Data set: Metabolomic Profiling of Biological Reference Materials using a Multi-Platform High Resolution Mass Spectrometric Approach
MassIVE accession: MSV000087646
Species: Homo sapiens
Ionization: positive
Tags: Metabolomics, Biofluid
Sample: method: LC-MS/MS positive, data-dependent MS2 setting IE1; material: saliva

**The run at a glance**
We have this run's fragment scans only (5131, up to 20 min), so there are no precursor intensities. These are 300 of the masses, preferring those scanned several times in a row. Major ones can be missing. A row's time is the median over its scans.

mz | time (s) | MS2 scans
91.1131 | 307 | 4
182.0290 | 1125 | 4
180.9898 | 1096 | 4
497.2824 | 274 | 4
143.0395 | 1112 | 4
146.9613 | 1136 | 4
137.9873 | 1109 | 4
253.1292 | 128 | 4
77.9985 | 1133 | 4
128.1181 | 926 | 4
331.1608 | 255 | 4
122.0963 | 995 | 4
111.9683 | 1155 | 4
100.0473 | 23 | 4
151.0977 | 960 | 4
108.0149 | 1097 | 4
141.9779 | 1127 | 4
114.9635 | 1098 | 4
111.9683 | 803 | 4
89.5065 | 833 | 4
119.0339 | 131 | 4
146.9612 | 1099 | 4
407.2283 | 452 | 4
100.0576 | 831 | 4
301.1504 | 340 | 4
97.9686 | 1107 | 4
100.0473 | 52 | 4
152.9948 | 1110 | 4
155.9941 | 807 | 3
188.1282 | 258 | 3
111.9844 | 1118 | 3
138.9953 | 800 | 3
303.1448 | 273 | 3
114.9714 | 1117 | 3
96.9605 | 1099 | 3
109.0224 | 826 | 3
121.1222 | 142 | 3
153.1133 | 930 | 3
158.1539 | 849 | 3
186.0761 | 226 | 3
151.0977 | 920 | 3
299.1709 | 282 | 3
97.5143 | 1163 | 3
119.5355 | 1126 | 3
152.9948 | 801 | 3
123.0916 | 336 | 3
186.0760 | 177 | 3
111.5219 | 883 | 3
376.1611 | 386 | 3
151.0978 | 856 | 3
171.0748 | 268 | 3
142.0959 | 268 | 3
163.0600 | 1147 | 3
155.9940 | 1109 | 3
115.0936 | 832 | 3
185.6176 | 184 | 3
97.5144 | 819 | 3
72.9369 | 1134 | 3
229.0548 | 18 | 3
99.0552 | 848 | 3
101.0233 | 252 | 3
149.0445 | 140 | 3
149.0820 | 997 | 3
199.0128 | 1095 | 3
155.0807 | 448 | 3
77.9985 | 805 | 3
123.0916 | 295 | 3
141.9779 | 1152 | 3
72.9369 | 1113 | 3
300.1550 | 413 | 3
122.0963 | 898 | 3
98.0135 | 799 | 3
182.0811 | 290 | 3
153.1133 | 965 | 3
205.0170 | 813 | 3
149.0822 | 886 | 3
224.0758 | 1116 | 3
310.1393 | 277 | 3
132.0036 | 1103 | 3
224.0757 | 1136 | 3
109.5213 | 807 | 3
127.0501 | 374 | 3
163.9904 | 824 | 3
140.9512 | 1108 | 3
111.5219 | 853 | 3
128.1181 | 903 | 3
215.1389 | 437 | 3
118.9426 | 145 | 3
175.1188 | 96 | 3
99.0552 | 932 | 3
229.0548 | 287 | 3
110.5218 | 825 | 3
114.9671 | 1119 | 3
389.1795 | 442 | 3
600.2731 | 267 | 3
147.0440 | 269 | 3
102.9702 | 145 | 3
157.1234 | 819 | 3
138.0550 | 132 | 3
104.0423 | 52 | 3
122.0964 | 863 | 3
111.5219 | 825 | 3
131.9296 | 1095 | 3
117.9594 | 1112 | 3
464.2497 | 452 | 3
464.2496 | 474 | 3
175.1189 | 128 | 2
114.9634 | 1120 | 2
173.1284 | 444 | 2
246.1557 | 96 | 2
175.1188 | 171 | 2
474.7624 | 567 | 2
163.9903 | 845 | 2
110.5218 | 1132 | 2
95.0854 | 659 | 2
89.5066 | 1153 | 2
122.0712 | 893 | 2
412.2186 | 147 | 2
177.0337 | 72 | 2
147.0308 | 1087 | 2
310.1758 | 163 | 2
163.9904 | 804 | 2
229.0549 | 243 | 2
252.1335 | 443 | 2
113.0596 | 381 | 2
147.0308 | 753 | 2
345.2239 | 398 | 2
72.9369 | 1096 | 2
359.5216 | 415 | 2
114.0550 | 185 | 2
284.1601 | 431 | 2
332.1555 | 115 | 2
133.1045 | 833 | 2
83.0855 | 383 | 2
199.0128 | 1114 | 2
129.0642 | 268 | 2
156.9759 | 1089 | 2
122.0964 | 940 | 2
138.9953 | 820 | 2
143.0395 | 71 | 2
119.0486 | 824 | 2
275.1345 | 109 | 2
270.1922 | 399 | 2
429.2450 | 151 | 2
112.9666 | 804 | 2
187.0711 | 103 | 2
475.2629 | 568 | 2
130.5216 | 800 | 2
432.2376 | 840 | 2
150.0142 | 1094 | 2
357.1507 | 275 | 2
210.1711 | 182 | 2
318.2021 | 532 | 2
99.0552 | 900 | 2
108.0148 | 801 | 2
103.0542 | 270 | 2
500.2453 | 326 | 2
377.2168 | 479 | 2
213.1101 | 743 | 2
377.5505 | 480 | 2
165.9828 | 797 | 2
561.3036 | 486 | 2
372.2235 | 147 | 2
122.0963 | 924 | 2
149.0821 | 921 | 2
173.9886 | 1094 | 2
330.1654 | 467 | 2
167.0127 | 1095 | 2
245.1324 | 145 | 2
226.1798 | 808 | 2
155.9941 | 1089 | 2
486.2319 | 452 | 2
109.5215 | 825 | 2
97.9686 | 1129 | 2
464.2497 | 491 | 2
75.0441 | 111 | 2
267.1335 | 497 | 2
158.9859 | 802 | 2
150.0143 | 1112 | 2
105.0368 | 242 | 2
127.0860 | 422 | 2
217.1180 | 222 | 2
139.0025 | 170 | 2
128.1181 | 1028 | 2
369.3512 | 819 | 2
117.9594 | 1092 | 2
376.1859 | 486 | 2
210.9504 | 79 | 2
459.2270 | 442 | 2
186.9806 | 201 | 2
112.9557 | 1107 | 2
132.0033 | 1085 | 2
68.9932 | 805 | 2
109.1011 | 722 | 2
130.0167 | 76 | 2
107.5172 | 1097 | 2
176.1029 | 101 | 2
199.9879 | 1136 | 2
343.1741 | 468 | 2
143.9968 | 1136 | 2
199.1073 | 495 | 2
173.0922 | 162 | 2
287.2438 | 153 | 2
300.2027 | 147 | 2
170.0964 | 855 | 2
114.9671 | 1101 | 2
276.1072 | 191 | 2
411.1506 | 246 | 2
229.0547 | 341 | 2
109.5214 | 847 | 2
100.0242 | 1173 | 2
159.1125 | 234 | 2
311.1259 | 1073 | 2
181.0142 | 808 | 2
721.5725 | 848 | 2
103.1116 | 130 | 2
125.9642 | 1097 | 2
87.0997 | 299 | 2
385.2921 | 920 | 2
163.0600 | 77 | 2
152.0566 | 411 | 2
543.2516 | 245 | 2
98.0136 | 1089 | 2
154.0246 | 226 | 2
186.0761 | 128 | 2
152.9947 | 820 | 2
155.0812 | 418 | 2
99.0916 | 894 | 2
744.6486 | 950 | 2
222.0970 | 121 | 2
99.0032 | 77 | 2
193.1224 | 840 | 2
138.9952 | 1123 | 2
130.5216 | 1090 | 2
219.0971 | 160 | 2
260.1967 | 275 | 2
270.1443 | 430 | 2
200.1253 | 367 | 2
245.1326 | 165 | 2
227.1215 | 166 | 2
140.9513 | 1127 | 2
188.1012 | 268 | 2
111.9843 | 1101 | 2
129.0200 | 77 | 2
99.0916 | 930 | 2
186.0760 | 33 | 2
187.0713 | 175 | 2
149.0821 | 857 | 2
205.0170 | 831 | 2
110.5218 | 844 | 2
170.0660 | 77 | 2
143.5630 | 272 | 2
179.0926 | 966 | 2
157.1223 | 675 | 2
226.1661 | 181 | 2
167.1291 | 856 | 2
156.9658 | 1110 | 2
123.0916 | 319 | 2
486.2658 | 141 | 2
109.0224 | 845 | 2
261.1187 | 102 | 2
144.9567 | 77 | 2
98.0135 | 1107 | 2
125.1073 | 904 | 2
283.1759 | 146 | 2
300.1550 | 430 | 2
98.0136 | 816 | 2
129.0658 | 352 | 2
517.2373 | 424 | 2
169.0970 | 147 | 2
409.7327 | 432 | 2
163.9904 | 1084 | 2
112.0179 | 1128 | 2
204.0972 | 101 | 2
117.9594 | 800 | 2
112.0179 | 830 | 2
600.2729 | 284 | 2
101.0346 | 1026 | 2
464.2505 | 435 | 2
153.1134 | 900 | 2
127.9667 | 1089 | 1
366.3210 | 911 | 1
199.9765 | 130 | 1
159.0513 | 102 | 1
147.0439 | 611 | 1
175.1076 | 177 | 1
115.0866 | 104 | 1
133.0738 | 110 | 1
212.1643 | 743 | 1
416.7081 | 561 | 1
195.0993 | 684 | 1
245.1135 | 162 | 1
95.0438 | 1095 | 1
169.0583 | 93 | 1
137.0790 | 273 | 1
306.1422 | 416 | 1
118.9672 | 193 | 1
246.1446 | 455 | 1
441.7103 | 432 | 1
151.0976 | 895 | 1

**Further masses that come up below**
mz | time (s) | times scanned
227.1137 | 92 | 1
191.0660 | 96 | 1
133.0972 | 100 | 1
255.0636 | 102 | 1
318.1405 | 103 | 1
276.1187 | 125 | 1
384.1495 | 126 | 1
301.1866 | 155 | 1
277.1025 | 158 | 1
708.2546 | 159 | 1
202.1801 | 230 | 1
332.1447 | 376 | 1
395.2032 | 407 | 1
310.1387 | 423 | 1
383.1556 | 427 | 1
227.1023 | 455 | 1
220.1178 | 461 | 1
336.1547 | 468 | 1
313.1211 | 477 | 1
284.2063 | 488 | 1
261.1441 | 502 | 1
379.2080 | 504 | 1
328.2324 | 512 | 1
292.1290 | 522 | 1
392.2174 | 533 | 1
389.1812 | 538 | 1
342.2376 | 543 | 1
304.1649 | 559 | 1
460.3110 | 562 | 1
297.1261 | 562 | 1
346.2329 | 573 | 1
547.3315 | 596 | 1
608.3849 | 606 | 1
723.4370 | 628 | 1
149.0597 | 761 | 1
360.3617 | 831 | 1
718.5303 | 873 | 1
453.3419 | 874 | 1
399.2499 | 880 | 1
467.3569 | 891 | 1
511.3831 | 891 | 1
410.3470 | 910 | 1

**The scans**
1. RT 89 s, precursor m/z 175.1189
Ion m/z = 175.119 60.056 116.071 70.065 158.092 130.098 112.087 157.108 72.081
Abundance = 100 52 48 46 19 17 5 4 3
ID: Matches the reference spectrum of Arginine. Formula C6H14N4O2, ion [M+H]+, structure N=C(N)NCCCC(N)C(=O)O. Class: Organic acids and derivatives > Carboxylic acids and derivatives.
Peak formulas, by exact mass: m/z 70.065 C4H8N+; m/z 72.081 C4H10N+; m/z 112.087 C5H10N3+ (loss of CH5NO2); m/z 116.071 C5H10NO2+ (piece *CCCC(N)C(=O)O); m/z 130.098 C5H12N3O+ (loss of CH3NO); m/z 157.108 C6H13N4O+ (loss of H2O); m/z 158.092 C6H12N3O2+ (loss of NH3); m/z 175.119 precursor

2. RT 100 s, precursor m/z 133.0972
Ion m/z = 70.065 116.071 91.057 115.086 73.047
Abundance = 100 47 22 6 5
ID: Likely Ornithine, NCCCC(N)C(=O)O (C5H12N2O2, [M+H]+). Estimated probability 0.81. Likely class: Carboxylic acids and derivatives.
Peak formulas, by exact mass: m/z 70.065 C4H8N+ (loss of CH5NO2); m/z 115.086 C5H11N2O+ (loss of H2O); m/z 116.071 C5H10NO2+ (loss of NH3)
Ranked candidates for C5H12N2O2 [M+H]+: Ornithine, NCCCC(N)C(=O)O: 0.81; not listed: 0.19

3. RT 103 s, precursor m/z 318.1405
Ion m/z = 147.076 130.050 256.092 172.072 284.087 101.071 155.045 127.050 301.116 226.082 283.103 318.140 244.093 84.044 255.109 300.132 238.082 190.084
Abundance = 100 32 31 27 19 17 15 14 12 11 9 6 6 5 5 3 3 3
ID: Likely Gly-Asn-Gln, NCC(=O)NC(CC(N)=O)C(=O)NC(CCC(N)=O)C(=O)O or a close isomer (C11H19N5O6, [M+H]+). Estimated probability 0.70. Likely class: Polypeptides.
Peak formulas, by exact mass: m/z 84.044 C4H6NO+; m/z 101.071 C4H9N2O+; m/z 127.050 C5H7N2O2+; m/z 130.050 C5H8NO3+; m/z 147.076 C5H11N2O3+; m/z 155.045 C6H7N2O3+; m/z 172.072 C6H10N3O3+; m/z 226.082 C9H12N3O4+ (loss of C2H8N2O2); m/z 244.093 C9H14N3O5+ (loss of C2H6N2O); m/z 255.109 C10H15N4O4+ (loss of CH5NO2); m/z 256.092 C10H14N3O5+ (loss of CH6N2O); m/z 283.103 C11H15N4O5+ (loss of H2O + NH3); m/z 318.140 precursor

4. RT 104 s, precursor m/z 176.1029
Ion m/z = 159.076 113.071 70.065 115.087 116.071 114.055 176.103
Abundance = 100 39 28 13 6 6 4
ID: Neutral formula C6H13N3O3 ([M+H]+); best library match Citrulline, SMILES NC(=O)NCCCC(N)C(=O)O. Stereochemistry is not determined. Belongs to Organic acids and derivatives / Carboxylic acids and derivatives.
Peak formulas, by exact mass: m/z 70.065 C4H8N+; m/z 113.071 C5H9N2O+ (loss of CH5NO2); m/z 114.055 C5H8NO2+ (loss of CH6N2O); m/z 115.087 C5H11N2O+ (loss of CH3NO2); m/z 116.071 C5H10NO2+ (piece *CCCC(N)C(=O)O); m/z 159.076 C6H11N2O3+ (loss of NH3); m/z 176.103 precursor

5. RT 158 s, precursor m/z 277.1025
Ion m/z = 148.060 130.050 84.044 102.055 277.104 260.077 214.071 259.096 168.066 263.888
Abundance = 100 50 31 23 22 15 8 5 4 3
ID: C10H16N2O7, seen as [M+H]+. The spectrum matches .gamma.-Glutamyl-L-glutamic Acid, NC(CCC(=O)NC(CCC(=O)O)C(=O)O)C(=O)O (MSI level 2). Class: Organic acids and derivatives > Carboxylic acids and derivatives.
Peak formulas, by exact mass: m/z 84.044 C4H6NO+; m/z 102.055 C4H8NO2+ (piece *CCC(N)C(=O)O); m/z 130.050 C5H8NO3+ (piece *C(=O)CCC(N)C(=O)O); m/z 148.060 C5H10NO4+ (piece *NC(CCC(=O)O)C(=O)O); m/z 168.066 C8H10NO3+; m/z 214.071 C9H12NO5+ (loss of CH5NO2); m/z 260.077 C10H14NO7+ (loss of NH3); m/z 277.104 precursor

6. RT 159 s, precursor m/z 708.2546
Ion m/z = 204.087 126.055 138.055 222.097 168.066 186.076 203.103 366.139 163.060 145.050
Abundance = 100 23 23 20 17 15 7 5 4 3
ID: Tentatively (a-mannosyl)2-b-mannosyl-N-acetylglucosamine, CC(=O)NC1C(O)OC(CO)C(OC2OC(CO)C(O)C(OC3OC(CO)C(O)C(OC4OC(CO)C(O)C(O)C4O)C3O)C2O)C1O or a related isomer (C26H45NO21, [M+H]+). Estimated probability 0.53. Likely class: Organooxygen compounds.
Peak formulas, by exact mass: m/z 126.055 C6H8NO2+; m/z 138.055 C7H8NO2+; m/z 163.060 C6H11O5+; m/z 168.066 C8H10NO3+; m/z 186.076 C8H12NO4+; m/z 204.087 C8H14NO5+; m/z 222.097 C8H16NO6+; m/z 366.139 C14H24NO10+

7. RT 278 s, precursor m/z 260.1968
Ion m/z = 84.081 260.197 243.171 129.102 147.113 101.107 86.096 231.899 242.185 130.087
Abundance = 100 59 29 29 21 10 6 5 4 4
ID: [M+H]+, C12H25N3O3, CC(C)CC(NC(=O)C(N)CCCCN)C(=O)O, H-Lys-Leu-OH [level 2] Could also be Lysyl-Isoleucine (CCC(C)C(NC(=O)C(N)CCCCN)C(=O)O). Compound class: Organic acids and derivatives / Carboxylic acids and derivatives.
Peak formulas, by exact mass: m/z 84.081 C5H10N+; m/z 86.096 C5H12N+; m/z 101.107 C5H13N2+; m/z 129.102 C6H13N2O+; m/z 130.087 C6H12NO2+; m/z 147.113 C6H15N2O2+; m/z 243.171 C12H23N2O3+ (loss of NH3); m/z 260.197 precursor

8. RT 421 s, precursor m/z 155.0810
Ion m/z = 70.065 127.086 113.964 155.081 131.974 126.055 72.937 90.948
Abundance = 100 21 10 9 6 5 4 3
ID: Tentatively Cyclo-prolylglycine, O=C1NCC(=O)N2CCCC12 or a related isomer (C7H10N2O2, [M+H]+). Estimated probability 0.54. Likely class: Carboxylic acids and derivatives.
Peak formulas, by exact mass: m/z 70.065 C4H8N+ (loss of C3H3NO2); m/z 126.055 C6H8NO2+ (loss of CH3N); m/z 127.086 C6H11N2O+ (loss of CO); m/z 155.081 precursor

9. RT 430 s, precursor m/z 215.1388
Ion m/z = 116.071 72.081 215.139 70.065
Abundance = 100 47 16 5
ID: Likely Valylproline, CC(C)C(N)C(=O)N1CCCC1C(=O)O or a close isomer (C10H18N2O3, [M+H]+). Estimated probability 0.77. Likely class: Carboxylic acids and derivatives.
Peak formulas, by exact mass: m/z 70.065 C4H8N+; m/z 72.081 C4H10N+; m/z 116.071 C5H10NO2+ (loss of C5H9NO); m/z 215.139 precursor

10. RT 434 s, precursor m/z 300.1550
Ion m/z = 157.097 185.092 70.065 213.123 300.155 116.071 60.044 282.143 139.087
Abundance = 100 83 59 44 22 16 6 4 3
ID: Likely Ser-Pro-Pro, NC(CO)C(=O)N1CCCC1C(=O)N1CCCC1C(=O)O or a close isomer (C13H21N3O5, [M+H]+). Estimated probability 0.76. Likely class: Polypeptides.
Peak formulas, by exact mass: m/z 60.044 C2H6NO+; m/z 70.065 C4H8N+; m/z 116.071 C5H10NO2+; m/z 157.097 C7H13N2O2+; m/z 185.092 C8H13N2O3+; m/z 213.123 C10H17N2O3+ (loss of C3H5NO2); m/z 300.155 precursor

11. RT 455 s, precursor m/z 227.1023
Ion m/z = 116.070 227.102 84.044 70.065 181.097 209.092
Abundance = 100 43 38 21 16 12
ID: Level 2: PyroGlu-Pro | C10H14N2O4 | [M+H]+ | C1CC(C(=O)N2CCCC2C(=O)O)NC1=O. (Organic acids and derivatives / Carboxylic acids and derivatives).
Peak formulas, by exact mass: m/z 70.065 C4H8N+ pyrrolinium (proline/pyrrolidine immonium); m/z 84.044 C4H6NO+ (piece *C1CCC(=O)N1); m/z 116.070 C5H10NO2+; m/z 181.097 C9H13N2O2+ (loss of CH2O2); m/z 209.092 C10H13N2O3+ (loss of H2O); m/z 227.102 precursor

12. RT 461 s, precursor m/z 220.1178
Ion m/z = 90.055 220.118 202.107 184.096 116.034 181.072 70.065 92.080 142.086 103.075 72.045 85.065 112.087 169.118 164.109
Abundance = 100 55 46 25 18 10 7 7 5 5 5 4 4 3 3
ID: pantothenic acid, C9H17NO5, [M+H]+, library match (level 2). SMILES CC(C)(CO)C(O)C(=O)NCCC(=O)O. Class: Organic oxygen compounds > Organooxygen compounds.
Peak formulas, by exact mass: m/z 72.045 C3H6NO+; m/z 85.065 C5H9O+; m/z 90.055 C3H8NO2+; m/z 103.075 C5H11O2+ (piece *C(O)C(C)(C)CO); m/z 116.034 C4H6NO3+ (piece *C(=O)NCCC(=O)O); m/z 142.086 C7H12NO2+ (loss of C2H6O3); m/z 184.096 C9H14NO3+ (loss of 2 H2O); m/z 202.107 C9H16NO4+ (loss of H2O); m/z 220.118 precursor

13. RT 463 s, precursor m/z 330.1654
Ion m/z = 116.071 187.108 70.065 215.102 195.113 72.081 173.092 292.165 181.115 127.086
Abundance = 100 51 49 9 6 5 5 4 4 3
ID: Tentatively Asp-Val-Pro, CC(C)C(NC(=O)C(N)CC(=O)O)C(=O)N1CCCC1C(=O)O or a related isomer (C14H23N3O6, [M+H]+). Estimated probability 0.67. Likely class: Carboxylic acids and derivatives.
Peak formulas, by exact mass: m/z 70.065 C4H8N+; m/z 72.081 C4H10N+; m/z 116.071 C5H10NO2+; m/z 173.092 C7H13N2O3+; m/z 187.108 C8H15N2O3+; m/z 195.113 C10H15N2O2+; m/z 215.102 C9H15N2O4+

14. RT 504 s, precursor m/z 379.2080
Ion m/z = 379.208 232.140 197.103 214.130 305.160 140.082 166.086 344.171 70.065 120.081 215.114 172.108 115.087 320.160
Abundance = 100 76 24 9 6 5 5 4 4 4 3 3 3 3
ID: Likely Gly-Arg-Phe, NCC(=O)NC(CCCN=C(N)N)C(=O)NC(Cc1ccccc1)C(=O)O or a close isomer (C17H26N6O4, [M+H]+). Estimated probability 0.71. Likely class: Polypeptides.
Peak formulas, by exact mass: m/z 70.065 C4H8N+; m/z 120.081 C8H10N+; m/z 140.082 C6H10N3O+; m/z 166.086 C9H12NO2+; m/z 197.103 C8H13N4O2+; m/z 214.130 C8H16N5O2+; m/z 215.114 C8H15N4O3+; m/z 232.140 C8H18N5O3+; m/z 305.160 C15H21N4O3+ (loss of C2H6N2O); m/z 344.171 C17H22N5O3+ (loss of H2O + NH3); m/z 379.208 precursor

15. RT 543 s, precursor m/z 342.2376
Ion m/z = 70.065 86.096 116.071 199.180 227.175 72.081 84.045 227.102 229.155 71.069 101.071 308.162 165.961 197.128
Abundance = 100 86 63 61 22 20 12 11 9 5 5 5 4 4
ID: Tentatively Ile-Ile-Pro, CCC(C)C(N)C(=O)NC(C(=O)N1CCCC1C(=O)O)C(C)CC or a related isomer (C17H31N3O4, [M+H]+). Estimated probability 0.52. Likely class: Carboxylic acids and derivatives.
Peak formulas, by exact mass: m/z 70.065 C4H8N+; m/z 72.081 C4H10N+; m/z 84.045 C4H6NO+; m/z 86.096 C5H12N+; m/z 101.071 C4H9N2O+; m/z 116.071 C5H10NO2+; m/z 199.180 C11H23N2O+; m/z 227.102 C10H15N2O4+; m/z 227.175 C12H23N2O2+; m/z 229.155 C11H21N2O3+
Ranked candidates for C17H31N3O4 [M+H]+: Ile-Ile-Pro, CCC(C)C(N)C(=O)NC(C(=O)N1CCCC1C(=O)O)C(C)CC: 0.25; Ile-Leu-Pro, CCC(C)C(N)C(=O)NC(CC(C)C)C(=O)N1CCCC1C(=O)O: 0.08; Leu-Ile-Pro, CCC(C)C(NC(=O)C(N)CC(C)C)C(=O)N1CCCC1C(=O)O: 0.05; Leu-Leu-Pro, CC(C)CC(N)C(=O)NC(CC(C)C)C(=O)N1CCCC1C(=O)O: 0.05; not listed: 0.57

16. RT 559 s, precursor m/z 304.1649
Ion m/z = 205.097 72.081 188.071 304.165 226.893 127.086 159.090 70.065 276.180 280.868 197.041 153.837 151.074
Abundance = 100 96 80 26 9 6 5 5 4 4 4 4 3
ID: Level 3: C16H21N3O3 | [M+H]+ | Val-trp or isomer | CC(C)C(N)C(=O)NC(Cc1c[nH]c2ccccc12)C(=O)O. Compound class: Carboxylic acids and derivatives.
Peak formulas, by exact mass: m/z 70.065 C4H8N+; m/z 72.081 C4H10N+; m/z 127.086 C6H11N2O+; m/z 188.071 C11H10NO2+; m/z 205.097 C11H13N2O2+ (loss of C5H9NO); m/z 304.165 precursor

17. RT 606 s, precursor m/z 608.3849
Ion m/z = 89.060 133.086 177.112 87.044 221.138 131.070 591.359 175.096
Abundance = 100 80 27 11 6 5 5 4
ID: [M+NH4]+ of C26H54O14. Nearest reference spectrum HO-PEG13-OH, OCCOCCOCCOCCOCCOCCOCCOCCOCCOCCOCCOCCOCCO; the fit is partial, so an isomer is as likely.
Peak formulas, by exact mass: m/z 87.044 C4H7O2+; m/z 89.060 C4H9O2+; m/z 133.086 C6H13O3+; m/z 177.112 C8H17O4+; m/z 221.138 C10H21O5+

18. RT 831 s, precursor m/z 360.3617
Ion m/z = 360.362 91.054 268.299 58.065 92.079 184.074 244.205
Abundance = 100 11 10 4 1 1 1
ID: [M]+ of C25H46N: Cetalkonium, CCCCCCCCCCCCCCCC[N+](C)(C)Cc1ccccc1, or an isomer much like it. Estimated probability 0.96. Likely class: Benzene and substituted derivatives.
Peak formulas, by exact mass: m/z 58.065 C3H8N+; m/z 91.054 C7H7+; m/z 268.299 C18H38N+ (loss of C7H8); m/z 360.362 precursor

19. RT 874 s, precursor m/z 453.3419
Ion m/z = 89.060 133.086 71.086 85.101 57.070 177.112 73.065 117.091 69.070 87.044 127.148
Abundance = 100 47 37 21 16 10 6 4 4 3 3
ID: [M+H]+ of C23H48O8; best candidate, uncertain: CCCCCCCCCOCCOCCOCCOCCOCCOCCOCCO. Estimated probability 0.55. Likely class: Organooxygen compounds.
Peak formulas, by exact mass: m/z 57.070 C4H9+; m/z 71.086 C5H11+; m/z 73.065 C4H9O+; m/z 85.101 C6H13+; m/z 89.060 C4H9O2+; m/z 133.086 C6H13O3+; m/z 177.112 C8H17O4+
Ranked candidates for C23H48O8 [M+H]+: CCCCCCCCCOCCOCCOCCOCCOCCOCCOCCO: 0.55; CC(C)CCCCCCOCCOCCOCCOCCOCCOCCOCCO (in silico): 0.03; not listed: 0.42

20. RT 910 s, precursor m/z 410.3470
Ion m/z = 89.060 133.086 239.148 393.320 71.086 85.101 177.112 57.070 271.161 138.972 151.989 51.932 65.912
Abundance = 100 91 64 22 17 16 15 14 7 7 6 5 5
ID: Tentatively 2-[2-[2-[2-(2-undecoxyethoxy)ethoxy]ethoxy]ethoxy]ethanol, CCCCCCCCCCCOCCOCCOCCOCCOCCO or a related isomer (C21H44O6, [M+NH4]+). Estimated probability 0.64. Likely class: Organooxygen compounds.
Peak formulas, by exact mass: m/z 57.070 C4H9+; m/z 71.086 C5H11+; m/z 85.101 C6H13+; m/z 239.148 C10H23O6+; m/z 393.320 C21H45O6+ (loss of NH3)

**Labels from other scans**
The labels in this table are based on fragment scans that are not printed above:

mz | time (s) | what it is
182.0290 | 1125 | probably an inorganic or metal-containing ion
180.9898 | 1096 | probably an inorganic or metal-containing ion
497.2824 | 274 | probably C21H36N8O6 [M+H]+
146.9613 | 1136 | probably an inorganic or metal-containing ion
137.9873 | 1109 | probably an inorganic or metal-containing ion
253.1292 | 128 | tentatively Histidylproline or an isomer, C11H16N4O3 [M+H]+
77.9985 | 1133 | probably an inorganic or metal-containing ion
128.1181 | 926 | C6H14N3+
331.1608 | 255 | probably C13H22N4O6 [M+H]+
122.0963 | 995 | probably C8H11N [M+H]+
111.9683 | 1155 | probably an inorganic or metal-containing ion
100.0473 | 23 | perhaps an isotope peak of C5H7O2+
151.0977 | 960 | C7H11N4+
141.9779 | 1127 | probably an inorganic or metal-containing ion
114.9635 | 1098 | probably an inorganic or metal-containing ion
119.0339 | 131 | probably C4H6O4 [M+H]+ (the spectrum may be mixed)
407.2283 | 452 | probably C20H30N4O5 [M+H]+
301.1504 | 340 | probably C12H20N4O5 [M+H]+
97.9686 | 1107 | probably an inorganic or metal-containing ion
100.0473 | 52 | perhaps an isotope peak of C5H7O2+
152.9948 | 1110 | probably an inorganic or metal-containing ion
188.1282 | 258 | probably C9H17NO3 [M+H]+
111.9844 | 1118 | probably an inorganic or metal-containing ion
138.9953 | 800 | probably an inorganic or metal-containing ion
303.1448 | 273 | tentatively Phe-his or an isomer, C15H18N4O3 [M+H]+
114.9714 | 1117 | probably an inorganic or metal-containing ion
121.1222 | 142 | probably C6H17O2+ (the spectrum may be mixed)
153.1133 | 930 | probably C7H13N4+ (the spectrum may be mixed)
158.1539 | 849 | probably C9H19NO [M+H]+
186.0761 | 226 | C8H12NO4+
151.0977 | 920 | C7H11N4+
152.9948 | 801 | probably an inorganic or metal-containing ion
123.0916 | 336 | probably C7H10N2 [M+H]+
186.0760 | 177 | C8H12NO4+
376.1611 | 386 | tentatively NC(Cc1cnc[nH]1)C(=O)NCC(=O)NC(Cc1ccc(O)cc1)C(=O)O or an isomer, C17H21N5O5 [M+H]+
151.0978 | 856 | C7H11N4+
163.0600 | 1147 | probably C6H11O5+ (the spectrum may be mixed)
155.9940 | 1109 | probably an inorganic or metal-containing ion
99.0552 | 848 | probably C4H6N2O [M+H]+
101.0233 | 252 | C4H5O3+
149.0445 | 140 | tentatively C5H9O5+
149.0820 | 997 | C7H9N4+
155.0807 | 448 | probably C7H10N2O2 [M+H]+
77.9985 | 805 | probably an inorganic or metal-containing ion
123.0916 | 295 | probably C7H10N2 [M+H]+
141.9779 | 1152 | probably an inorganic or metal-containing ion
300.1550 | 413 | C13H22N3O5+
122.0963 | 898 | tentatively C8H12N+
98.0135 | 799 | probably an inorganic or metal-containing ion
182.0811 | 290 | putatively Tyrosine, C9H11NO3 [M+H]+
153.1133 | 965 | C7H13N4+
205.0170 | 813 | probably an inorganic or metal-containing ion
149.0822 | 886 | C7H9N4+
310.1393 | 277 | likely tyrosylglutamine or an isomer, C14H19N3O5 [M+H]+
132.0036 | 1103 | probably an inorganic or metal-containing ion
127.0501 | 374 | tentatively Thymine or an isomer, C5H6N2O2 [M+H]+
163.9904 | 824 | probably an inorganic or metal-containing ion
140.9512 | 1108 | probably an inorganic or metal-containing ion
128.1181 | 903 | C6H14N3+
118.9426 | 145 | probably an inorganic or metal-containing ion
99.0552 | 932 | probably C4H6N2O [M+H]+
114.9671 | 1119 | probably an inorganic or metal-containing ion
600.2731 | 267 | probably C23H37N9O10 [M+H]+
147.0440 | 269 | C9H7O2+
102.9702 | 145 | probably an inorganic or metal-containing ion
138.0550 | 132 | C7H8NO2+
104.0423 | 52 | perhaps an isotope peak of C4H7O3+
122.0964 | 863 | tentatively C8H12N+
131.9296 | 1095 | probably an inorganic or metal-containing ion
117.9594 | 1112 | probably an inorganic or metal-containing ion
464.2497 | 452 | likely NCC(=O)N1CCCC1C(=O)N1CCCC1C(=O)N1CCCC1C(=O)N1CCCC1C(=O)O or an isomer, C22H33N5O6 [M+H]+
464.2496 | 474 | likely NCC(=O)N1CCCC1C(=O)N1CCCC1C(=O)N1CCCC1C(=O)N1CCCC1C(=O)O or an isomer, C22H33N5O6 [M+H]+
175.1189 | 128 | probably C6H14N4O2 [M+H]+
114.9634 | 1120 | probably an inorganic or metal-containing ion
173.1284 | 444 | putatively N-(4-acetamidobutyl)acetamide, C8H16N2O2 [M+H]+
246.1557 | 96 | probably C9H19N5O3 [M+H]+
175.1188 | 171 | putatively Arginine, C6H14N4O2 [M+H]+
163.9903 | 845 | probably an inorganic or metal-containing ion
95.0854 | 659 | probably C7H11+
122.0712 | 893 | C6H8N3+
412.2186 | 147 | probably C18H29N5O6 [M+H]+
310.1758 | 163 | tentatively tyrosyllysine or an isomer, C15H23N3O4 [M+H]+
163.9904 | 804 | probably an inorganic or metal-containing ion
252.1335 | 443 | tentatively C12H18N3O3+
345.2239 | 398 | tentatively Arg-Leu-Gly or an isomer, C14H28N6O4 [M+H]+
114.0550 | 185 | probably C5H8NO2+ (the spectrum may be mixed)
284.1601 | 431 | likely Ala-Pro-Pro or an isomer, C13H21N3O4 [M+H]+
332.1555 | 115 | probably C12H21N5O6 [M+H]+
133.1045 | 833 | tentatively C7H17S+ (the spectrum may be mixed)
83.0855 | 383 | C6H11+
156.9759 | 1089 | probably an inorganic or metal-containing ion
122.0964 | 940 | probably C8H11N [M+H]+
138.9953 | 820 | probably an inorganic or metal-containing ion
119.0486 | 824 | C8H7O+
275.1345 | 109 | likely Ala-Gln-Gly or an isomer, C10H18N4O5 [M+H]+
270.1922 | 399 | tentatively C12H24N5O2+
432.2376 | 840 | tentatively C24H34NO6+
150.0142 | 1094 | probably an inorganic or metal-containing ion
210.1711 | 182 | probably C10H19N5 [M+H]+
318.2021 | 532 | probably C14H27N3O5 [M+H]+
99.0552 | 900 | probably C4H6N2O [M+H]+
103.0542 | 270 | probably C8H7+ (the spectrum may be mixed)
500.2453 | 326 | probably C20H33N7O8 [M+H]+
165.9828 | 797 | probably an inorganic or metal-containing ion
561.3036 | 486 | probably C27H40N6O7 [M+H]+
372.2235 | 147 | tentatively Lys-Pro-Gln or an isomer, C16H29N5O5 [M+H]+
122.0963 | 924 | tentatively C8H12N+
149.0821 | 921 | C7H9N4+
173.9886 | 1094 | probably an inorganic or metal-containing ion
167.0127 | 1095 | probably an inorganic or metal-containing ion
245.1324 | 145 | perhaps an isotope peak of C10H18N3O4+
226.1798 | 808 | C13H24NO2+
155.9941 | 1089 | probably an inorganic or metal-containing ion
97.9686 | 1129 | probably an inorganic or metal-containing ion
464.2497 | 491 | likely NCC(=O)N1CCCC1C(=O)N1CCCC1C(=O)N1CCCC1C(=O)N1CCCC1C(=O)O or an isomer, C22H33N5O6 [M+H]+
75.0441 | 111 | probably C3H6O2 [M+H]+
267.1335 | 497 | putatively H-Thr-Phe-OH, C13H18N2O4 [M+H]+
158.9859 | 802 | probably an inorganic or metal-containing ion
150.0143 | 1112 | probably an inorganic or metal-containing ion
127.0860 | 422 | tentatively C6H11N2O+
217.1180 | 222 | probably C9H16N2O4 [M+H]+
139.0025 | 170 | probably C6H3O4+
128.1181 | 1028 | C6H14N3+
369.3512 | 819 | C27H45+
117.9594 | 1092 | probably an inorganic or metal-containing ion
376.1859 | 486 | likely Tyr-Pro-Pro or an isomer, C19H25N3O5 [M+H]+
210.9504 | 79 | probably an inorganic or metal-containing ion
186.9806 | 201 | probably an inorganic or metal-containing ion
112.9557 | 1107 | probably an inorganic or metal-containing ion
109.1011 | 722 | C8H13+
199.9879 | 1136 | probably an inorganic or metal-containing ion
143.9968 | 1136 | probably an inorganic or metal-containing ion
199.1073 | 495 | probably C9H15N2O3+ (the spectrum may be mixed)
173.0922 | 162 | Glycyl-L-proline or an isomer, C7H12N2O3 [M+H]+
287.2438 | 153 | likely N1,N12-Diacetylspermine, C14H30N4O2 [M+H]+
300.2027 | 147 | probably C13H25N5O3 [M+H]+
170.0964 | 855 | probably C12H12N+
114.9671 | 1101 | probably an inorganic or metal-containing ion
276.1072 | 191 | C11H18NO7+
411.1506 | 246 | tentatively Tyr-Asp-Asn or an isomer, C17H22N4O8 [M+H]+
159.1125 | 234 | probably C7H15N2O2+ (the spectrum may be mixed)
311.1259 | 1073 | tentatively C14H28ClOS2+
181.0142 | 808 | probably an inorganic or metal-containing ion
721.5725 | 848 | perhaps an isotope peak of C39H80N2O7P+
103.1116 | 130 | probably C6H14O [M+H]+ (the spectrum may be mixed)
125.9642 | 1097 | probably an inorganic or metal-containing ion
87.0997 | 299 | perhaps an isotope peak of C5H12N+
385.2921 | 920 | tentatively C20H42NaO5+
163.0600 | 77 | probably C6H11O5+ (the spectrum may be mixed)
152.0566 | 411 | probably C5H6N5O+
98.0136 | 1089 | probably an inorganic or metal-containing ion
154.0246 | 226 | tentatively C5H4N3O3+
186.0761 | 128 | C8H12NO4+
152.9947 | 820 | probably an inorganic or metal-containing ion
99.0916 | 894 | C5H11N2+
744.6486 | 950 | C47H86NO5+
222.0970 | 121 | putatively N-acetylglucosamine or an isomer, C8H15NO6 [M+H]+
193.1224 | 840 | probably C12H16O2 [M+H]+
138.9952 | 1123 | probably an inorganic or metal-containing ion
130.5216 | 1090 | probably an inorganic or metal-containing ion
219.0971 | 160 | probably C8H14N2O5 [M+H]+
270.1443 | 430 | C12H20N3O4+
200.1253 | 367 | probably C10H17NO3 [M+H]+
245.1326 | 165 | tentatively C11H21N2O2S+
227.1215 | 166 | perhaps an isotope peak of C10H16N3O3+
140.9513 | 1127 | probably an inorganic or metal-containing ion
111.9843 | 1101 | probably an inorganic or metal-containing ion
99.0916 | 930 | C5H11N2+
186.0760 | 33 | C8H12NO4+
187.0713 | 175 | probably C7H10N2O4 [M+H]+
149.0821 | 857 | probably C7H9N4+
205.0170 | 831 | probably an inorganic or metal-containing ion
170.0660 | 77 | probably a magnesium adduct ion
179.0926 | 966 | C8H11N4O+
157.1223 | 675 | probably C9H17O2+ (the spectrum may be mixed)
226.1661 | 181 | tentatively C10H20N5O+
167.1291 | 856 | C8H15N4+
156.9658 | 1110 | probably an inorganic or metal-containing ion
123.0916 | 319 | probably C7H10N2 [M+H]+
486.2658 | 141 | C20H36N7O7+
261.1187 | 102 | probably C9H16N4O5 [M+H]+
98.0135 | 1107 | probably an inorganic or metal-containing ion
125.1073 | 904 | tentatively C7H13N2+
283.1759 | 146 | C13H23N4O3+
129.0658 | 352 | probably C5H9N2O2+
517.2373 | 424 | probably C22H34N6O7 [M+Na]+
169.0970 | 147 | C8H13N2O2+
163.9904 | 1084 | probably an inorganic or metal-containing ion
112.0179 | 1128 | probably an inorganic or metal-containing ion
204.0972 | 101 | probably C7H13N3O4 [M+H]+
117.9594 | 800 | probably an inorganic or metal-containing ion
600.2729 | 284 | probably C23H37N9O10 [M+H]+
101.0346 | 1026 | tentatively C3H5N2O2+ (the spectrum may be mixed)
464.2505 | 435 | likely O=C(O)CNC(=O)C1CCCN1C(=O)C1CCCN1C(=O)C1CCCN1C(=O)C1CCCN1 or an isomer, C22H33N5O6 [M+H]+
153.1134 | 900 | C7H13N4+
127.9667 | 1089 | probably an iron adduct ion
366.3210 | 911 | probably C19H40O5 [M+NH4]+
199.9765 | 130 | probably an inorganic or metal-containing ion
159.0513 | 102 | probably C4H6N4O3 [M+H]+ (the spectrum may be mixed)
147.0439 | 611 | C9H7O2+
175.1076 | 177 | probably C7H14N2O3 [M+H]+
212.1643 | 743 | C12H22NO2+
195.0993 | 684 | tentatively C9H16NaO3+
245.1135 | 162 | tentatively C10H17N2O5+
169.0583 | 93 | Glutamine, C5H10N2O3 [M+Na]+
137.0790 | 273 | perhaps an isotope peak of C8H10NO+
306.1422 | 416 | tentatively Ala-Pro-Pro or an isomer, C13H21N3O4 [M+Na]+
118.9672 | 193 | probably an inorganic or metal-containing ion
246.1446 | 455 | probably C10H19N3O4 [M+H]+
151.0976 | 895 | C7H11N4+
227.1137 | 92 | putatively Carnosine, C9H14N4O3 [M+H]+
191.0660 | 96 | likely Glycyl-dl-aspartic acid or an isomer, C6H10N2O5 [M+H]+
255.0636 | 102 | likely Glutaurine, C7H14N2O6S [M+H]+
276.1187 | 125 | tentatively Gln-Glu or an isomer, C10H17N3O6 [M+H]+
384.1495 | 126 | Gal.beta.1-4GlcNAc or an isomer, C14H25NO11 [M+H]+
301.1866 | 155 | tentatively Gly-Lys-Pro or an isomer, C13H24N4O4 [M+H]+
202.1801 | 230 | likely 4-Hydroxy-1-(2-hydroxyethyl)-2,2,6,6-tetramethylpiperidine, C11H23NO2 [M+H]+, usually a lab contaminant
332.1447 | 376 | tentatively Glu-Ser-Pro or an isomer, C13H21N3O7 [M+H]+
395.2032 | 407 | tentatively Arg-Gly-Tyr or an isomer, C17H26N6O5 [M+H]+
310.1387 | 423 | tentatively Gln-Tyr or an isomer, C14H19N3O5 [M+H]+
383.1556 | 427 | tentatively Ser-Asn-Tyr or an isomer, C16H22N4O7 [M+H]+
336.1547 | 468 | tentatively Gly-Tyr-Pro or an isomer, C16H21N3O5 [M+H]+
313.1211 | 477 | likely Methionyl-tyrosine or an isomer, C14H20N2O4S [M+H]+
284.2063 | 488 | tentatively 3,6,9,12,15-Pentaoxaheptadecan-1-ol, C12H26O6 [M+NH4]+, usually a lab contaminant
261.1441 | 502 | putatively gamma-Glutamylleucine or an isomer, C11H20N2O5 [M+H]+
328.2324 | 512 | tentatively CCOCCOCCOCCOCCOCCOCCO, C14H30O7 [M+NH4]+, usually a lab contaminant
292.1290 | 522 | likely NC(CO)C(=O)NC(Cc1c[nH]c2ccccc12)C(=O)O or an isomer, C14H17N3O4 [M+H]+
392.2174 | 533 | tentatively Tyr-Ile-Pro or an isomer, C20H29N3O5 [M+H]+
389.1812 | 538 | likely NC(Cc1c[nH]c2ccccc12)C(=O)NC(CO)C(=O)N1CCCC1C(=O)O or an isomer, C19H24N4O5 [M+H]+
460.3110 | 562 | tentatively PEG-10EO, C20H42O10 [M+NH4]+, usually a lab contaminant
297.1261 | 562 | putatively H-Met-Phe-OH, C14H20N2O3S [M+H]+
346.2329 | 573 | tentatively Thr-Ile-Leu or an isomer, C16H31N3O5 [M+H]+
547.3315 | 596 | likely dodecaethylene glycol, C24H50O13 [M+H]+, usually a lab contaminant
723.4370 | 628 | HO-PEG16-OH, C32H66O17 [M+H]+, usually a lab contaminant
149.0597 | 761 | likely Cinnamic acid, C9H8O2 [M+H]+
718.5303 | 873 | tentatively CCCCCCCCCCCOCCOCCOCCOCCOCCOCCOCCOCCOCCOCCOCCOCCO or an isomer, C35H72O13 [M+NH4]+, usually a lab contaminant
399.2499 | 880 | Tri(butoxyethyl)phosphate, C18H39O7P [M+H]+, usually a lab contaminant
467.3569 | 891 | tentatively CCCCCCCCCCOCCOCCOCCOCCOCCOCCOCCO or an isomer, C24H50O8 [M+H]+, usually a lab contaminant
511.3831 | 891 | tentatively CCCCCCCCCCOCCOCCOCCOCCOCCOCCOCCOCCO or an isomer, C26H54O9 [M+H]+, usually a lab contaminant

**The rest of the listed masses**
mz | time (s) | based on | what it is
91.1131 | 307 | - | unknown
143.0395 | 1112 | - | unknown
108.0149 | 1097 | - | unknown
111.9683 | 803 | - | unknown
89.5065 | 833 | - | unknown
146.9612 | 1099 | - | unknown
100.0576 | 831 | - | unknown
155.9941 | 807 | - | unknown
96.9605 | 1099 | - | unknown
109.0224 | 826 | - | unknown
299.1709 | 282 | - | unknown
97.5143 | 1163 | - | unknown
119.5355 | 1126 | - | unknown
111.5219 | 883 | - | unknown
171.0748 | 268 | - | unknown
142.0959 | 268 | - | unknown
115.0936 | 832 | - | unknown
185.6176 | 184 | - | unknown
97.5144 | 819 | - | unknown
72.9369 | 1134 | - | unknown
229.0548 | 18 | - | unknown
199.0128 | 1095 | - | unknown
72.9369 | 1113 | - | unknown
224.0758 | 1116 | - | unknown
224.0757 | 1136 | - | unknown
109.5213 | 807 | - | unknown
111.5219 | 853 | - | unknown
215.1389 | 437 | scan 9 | likely Valylproline or an isomer, C10H18N2O3 [M+H]+
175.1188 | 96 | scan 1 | putatively Arginine, C6H14N4O2 [M+H]+
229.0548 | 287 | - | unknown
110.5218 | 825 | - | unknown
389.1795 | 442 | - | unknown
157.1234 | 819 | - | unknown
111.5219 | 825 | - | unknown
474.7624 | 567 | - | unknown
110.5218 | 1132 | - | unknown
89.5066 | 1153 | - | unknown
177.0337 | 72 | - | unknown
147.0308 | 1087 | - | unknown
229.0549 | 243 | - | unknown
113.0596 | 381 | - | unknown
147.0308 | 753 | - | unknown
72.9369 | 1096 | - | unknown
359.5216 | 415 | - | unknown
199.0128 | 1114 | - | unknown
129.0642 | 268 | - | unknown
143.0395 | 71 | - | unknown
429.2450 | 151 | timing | probably [M+NH4]+ of the molecule that gives 412.2186 (C18H29N5O6)
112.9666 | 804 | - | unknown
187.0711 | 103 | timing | probably [M+H-NH3]+ of the molecule that gives 204.0972 (C7H13N3O4)
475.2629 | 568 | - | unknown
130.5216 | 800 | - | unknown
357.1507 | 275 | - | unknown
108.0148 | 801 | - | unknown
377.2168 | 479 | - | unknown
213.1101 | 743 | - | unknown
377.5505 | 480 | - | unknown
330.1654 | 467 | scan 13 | tentatively Asp-Val-Pro or an isomer, C14H23N3O6 [M+H]+
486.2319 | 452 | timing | probably [M+Na]+ of the molecule that gives 464.2497 (C22H33N5O6)
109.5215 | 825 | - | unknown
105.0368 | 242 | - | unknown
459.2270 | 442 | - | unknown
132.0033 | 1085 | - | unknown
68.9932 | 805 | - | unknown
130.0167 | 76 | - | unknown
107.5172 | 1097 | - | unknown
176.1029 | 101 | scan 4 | putatively Citrulline, C6H13N3O3 [M+H]+
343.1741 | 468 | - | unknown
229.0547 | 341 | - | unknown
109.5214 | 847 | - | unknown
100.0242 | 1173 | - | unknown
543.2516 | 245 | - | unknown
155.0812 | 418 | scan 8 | tentatively Cyclo-prolylglycine or an isomer, C7H10N2O2 [M+H]+
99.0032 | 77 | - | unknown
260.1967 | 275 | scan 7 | putatively H-Lys-Leu-OH or an isomer, C12H25N3O3 [M+H]+
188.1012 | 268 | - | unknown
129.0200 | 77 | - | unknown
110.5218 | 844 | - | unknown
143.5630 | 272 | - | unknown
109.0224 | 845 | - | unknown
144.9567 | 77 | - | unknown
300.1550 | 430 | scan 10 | likely Ser-Pro-Pro or an isomer, C13H21N3O5 [M+H]+
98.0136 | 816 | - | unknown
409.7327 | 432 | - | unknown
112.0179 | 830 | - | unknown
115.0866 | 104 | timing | probably [M+H-H2O]+ of the molecule that gives 133.0972 (likely Ornithine)
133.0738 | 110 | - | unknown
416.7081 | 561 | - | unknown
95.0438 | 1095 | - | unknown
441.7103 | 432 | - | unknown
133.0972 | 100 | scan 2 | likely Ornithine, C5H12N2O2 [M+H]+
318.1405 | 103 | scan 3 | likely Gly-Asn-Gln or an isomer, C11H19N5O6 [M+H]+
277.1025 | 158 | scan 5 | putatively .gamma.-Glutamyl-L-glutamic Acid, C10H16N2O7 [M+H]+
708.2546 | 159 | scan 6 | tentatively (a-mannosyl)2-b-mannosyl-N-acetylglucosamine or an isomer, C26H45NO21 [M+H]+
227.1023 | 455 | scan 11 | putatively PyroGlu-Pro, C10H14N2O4 [M+H]+
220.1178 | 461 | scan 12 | putatively pantothenic acid, C9H17NO5 [M+H]+
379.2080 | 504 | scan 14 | likely Gly-Arg-Phe or an isomer, C17H26N6O4 [M+H]+
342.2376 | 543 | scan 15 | tentatively Ile-Ile-Pro or an isomer, C17H31N3O4 [M+H]+
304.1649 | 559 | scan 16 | tentatively Val-trp or an isomer, C16H21N3O3 [M+H]+
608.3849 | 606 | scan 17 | tentatively HO-PEG13-OH or an isomer, C26H54O14 [M+NH4]+, usually a lab contaminant
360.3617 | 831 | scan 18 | Cetalkonium or an isomer, C25H46N [M]+, usually a lab contaminant
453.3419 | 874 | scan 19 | tentatively CCCCCCCCCOCCOCCOCCOCCOCCOCCOCCO, C23H48O8 [M+H]+, usually a lab contaminant
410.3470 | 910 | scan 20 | tentatively 2-[2-[2-[2-(2-undecoxyethoxy)ethoxy]ethoxy]ethoxy]ethanol or an isomer, C21H44O6 [M+NH4]+, usually a lab contaminant

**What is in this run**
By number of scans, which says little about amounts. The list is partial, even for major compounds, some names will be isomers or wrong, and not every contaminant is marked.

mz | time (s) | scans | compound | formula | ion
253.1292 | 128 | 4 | tentatively Histidylproline or an isomer | C11H16N4O3 | [M+H]+
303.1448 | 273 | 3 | tentatively Phe-his or an isomer | C15H18N4O3 | [M+H]+
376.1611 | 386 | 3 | tentatively NC(Cc1cnc[nH]1)C(=O)NCC(=O)NC(Cc1ccc(O)cc1)C(=O)O or an isomer | C17H21N5O5 | [M+H]+
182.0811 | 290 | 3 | putatively Tyrosine | C9H11NO3 | [M+H]+
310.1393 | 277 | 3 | likely tyrosylglutamine or an isomer | C14H19N3O5 | [M+H]+
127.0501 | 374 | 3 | tentatively Thymine or an isomer | C5H6N2O2 | [M+H]+
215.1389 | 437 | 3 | likely Valylproline or an isomer | C10H18N2O3 | [M+H]+
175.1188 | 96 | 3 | putatively Arginine | C6H14N4O2 | [M+H]+
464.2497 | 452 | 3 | likely NCC(=O)N1CCCC1C(=O)N1CCCC1C(=O)N1CCCC1C(=O)N1CCCC1C(=O)O or an isomer | C22H33N5O6 | [M+H]+
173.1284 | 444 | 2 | putatively N-(4-acetamidobutyl)acetamide | C8H16N2O2 | [M+H]+
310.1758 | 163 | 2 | tentatively tyrosyllysine or an isomer | C15H23N3O4 | [M+H]+
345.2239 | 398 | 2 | tentatively Arg-Leu-Gly or an isomer | C14H28N6O4 | [M+H]+
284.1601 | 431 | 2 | likely Ala-Pro-Pro or an isomer | C13H21N3O4 | [M+H]+
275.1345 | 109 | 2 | likely Ala-Gln-Gly or an isomer | C10H18N4O5 | [M+H]+
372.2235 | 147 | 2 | tentatively Lys-Pro-Gln or an isomer | C16H29N5O5 | [M+H]+
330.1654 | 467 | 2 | tentatively Asp-Val-Pro or an isomer | C14H23N3O6 | [M+H]+
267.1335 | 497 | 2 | putatively H-Thr-Phe-OH | C13H18N2O4 | [M+H]+
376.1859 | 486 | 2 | likely Tyr-Pro-Pro or an isomer | C19H25N3O5 | [M+H]+
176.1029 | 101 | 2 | putatively Citrulline | C6H13N3O3 | [M+H]+
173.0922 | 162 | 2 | Glycyl-L-proline or an isomer | C7H12N2O3 | [M+H]+
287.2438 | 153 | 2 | likely N1,N12-Diacetylspermine | C14H30N4O2 | [M+H]+
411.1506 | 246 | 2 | tentatively Tyr-Asp-Asn or an isomer | C17H22N4O8 | [M+H]+
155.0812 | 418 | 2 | tentatively Cyclo-prolylglycine or an isomer | C7H10N2O2 | [M+H]+
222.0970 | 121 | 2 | putatively N-acetylglucosamine or an isomer | C8H15NO6 | [M+H]+
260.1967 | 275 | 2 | putatively H-Lys-Leu-OH or an isomer | C12H25N3O3 | [M+H]+
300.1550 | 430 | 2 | likely Ser-Pro-Pro or an isomer | C13H21N3O5 | [M+H]+
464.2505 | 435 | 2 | likely O=C(O)CNC(=O)C1CCCN1C(=O)C1CCCN1C(=O)C1CCCN1C(=O)C1CCCN1 or an isomer | C22H33N5O6 | [M+H]+
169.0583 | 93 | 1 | Glutamine | C5H10N2O3 | [M+Na]+
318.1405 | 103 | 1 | likely Gly-Asn-Gln or an isomer | C11H19N5O6 | [M+H]+
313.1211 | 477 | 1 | likely Methionyl-tyrosine or an isomer | C14H20N2O4S | [M+H]+
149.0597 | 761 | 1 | likely Cinnamic acid | C9H8O2 | [M+H]+
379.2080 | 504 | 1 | likely Gly-Arg-Phe or an isomer | C17H26N6O4 | [M+H]+
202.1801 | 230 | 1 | likely 4-Hydroxy-1-(2-hydroxyethyl)-2,2,6,6-tetramethylpiperidine, usually a lab contaminant | C11H23NO2 | [M+H]+
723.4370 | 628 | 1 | HO-PEG16-OH, usually a lab contaminant | C32H66O17 | [M+H]+
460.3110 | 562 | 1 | tentatively PEG-10EO, usually a lab contaminant | C20H42O10 | [M+NH4]+
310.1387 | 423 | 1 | tentatively Gln-Tyr or an isomer | C14H19N3O5 | [M+H]+
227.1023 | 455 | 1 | putatively PyroGlu-Pro | C10H14N2O4 | [M+H]+
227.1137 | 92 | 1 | putatively Carnosine | C9H14N4O3 | [M+H]+
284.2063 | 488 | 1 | tentatively 3,6,9,12,15-Pentaoxaheptadecan-1-ol, usually a lab contaminant | C12H26O6 | [M+NH4]+
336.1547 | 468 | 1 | tentatively Gly-Tyr-Pro or an isomer | C16H21N3O5 | [M+H]+
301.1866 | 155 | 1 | tentatively Gly-Lys-Pro or an isomer | C13H24N4O4 | [M+H]+
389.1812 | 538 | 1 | likely NC(Cc1c[nH]c2ccccc12)C(=O)NC(CO)C(=O)N1CCCC1C(=O)O or an isomer | C19H24N4O5 | [M+H]+
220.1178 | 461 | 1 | putatively pantothenic acid | C9H17NO5 | [M+H]+
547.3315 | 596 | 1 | likely dodecaethylene glycol, usually a lab contaminant | C24H50O13 | [M+H]+
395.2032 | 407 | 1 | tentatively Arg-Gly-Tyr or an isomer | C17H26N6O5 | [M+H]+
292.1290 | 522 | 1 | likely NC(CO)C(=O)NC(Cc1c[nH]c2ccccc12)C(=O)O or an isomer | C14H17N3O4 | [M+H]+
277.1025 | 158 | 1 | putatively .gamma.-Glutamyl-L-glutamic Acid | C10H16N2O7 | [M+H]+
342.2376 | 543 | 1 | tentatively Ile-Ile-Pro or an isomer | C17H31N3O4 | [M+H]+
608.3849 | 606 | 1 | tentatively HO-PEG13-OH or an isomer, usually a lab contaminant | C26H54O14 | [M+NH4]+
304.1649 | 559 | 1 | tentatively Val-trp or an isomer | C16H21N3O3 | [M+H]+
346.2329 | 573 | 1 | tentatively Thr-Ile-Leu or an isomer | C16H31N3O5 | [M+H]+
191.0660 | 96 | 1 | likely Glycyl-dl-aspartic acid or an isomer | C6H10N2O5 | [M+H]+
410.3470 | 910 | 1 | tentatively 2-[2-[2-[2-(2-undecoxyethoxy)ethoxy]ethoxy]ethoxy]ethanol or an isomer, usually a lab contaminant | C21H44O6 | [M+NH4]+
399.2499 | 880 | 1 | Tri(butoxyethyl)phosphate, usually a lab contaminant | C18H39O7P | [M+H]+
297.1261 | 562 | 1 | putatively H-Met-Phe-OH | C14H20N2O3S | [M+H]+
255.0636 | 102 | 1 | likely Glutaurine | C7H14N2O6S | [M+H]+
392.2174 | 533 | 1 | tentatively Tyr-Ile-Pro or an isomer | C20H29N3O5 | [M+H]+
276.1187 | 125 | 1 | tentatively Gln-Glu or an isomer | C10H17N3O6 | [M+H]+
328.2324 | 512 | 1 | tentatively CCOCCOCCOCCOCCOCCOCCO, usually a lab contaminant | C14H30O7 | [M+NH4]+
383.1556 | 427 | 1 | tentatively Ser-Asn-Tyr or an isomer | C16H22N4O7 | [M+H]+
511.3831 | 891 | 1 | tentatively CCCCCCCCCCOCCOCCOCCOCCOCCOCCOCCOCCO or an isomer, usually a lab contaminant | C26H54O9 | [M+H]+
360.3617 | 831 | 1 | Cetalkonium or an isomer, usually a lab contaminant | C25H46N | [M]+
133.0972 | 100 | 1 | likely Ornithine | C5H12N2O2 | [M+H]+
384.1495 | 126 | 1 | Gal.beta.1-4GlcNAc or an isomer | C14H25NO11 | [M+H]+
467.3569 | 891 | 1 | tentatively CCCCCCCCCCOCCOCCOCCOCCOCCOCCOCCO or an isomer, usually a lab contaminant | C24H50O8 | [M+H]+
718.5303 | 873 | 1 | tentatively CCCCCCCCCCCOCCOCCOCCOCCOCCOCCOCCOCCOCCOCCOCCOCCO or an isomer, usually a lab contaminant | C35H72O13 | [M+NH4]+
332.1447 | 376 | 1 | tentatively Glu-Ser-Pro or an isomer | C13H21N3O7 | [M+H]+
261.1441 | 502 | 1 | putatively gamma-Glutamylleucine or an isomer | C11H20N2O5 | [M+H]+
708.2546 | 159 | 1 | tentatively (a-mannosyl)2-b-mannosyl-N-acetylglucosamine or an isomer | C26H45NO21 | [M+H]+
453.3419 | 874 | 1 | tentatively CCCCCCCCCOCCOCCOCCOCCOCCOCCOCCO, usually a lab contaminant | C23H48O8 | [M+H]+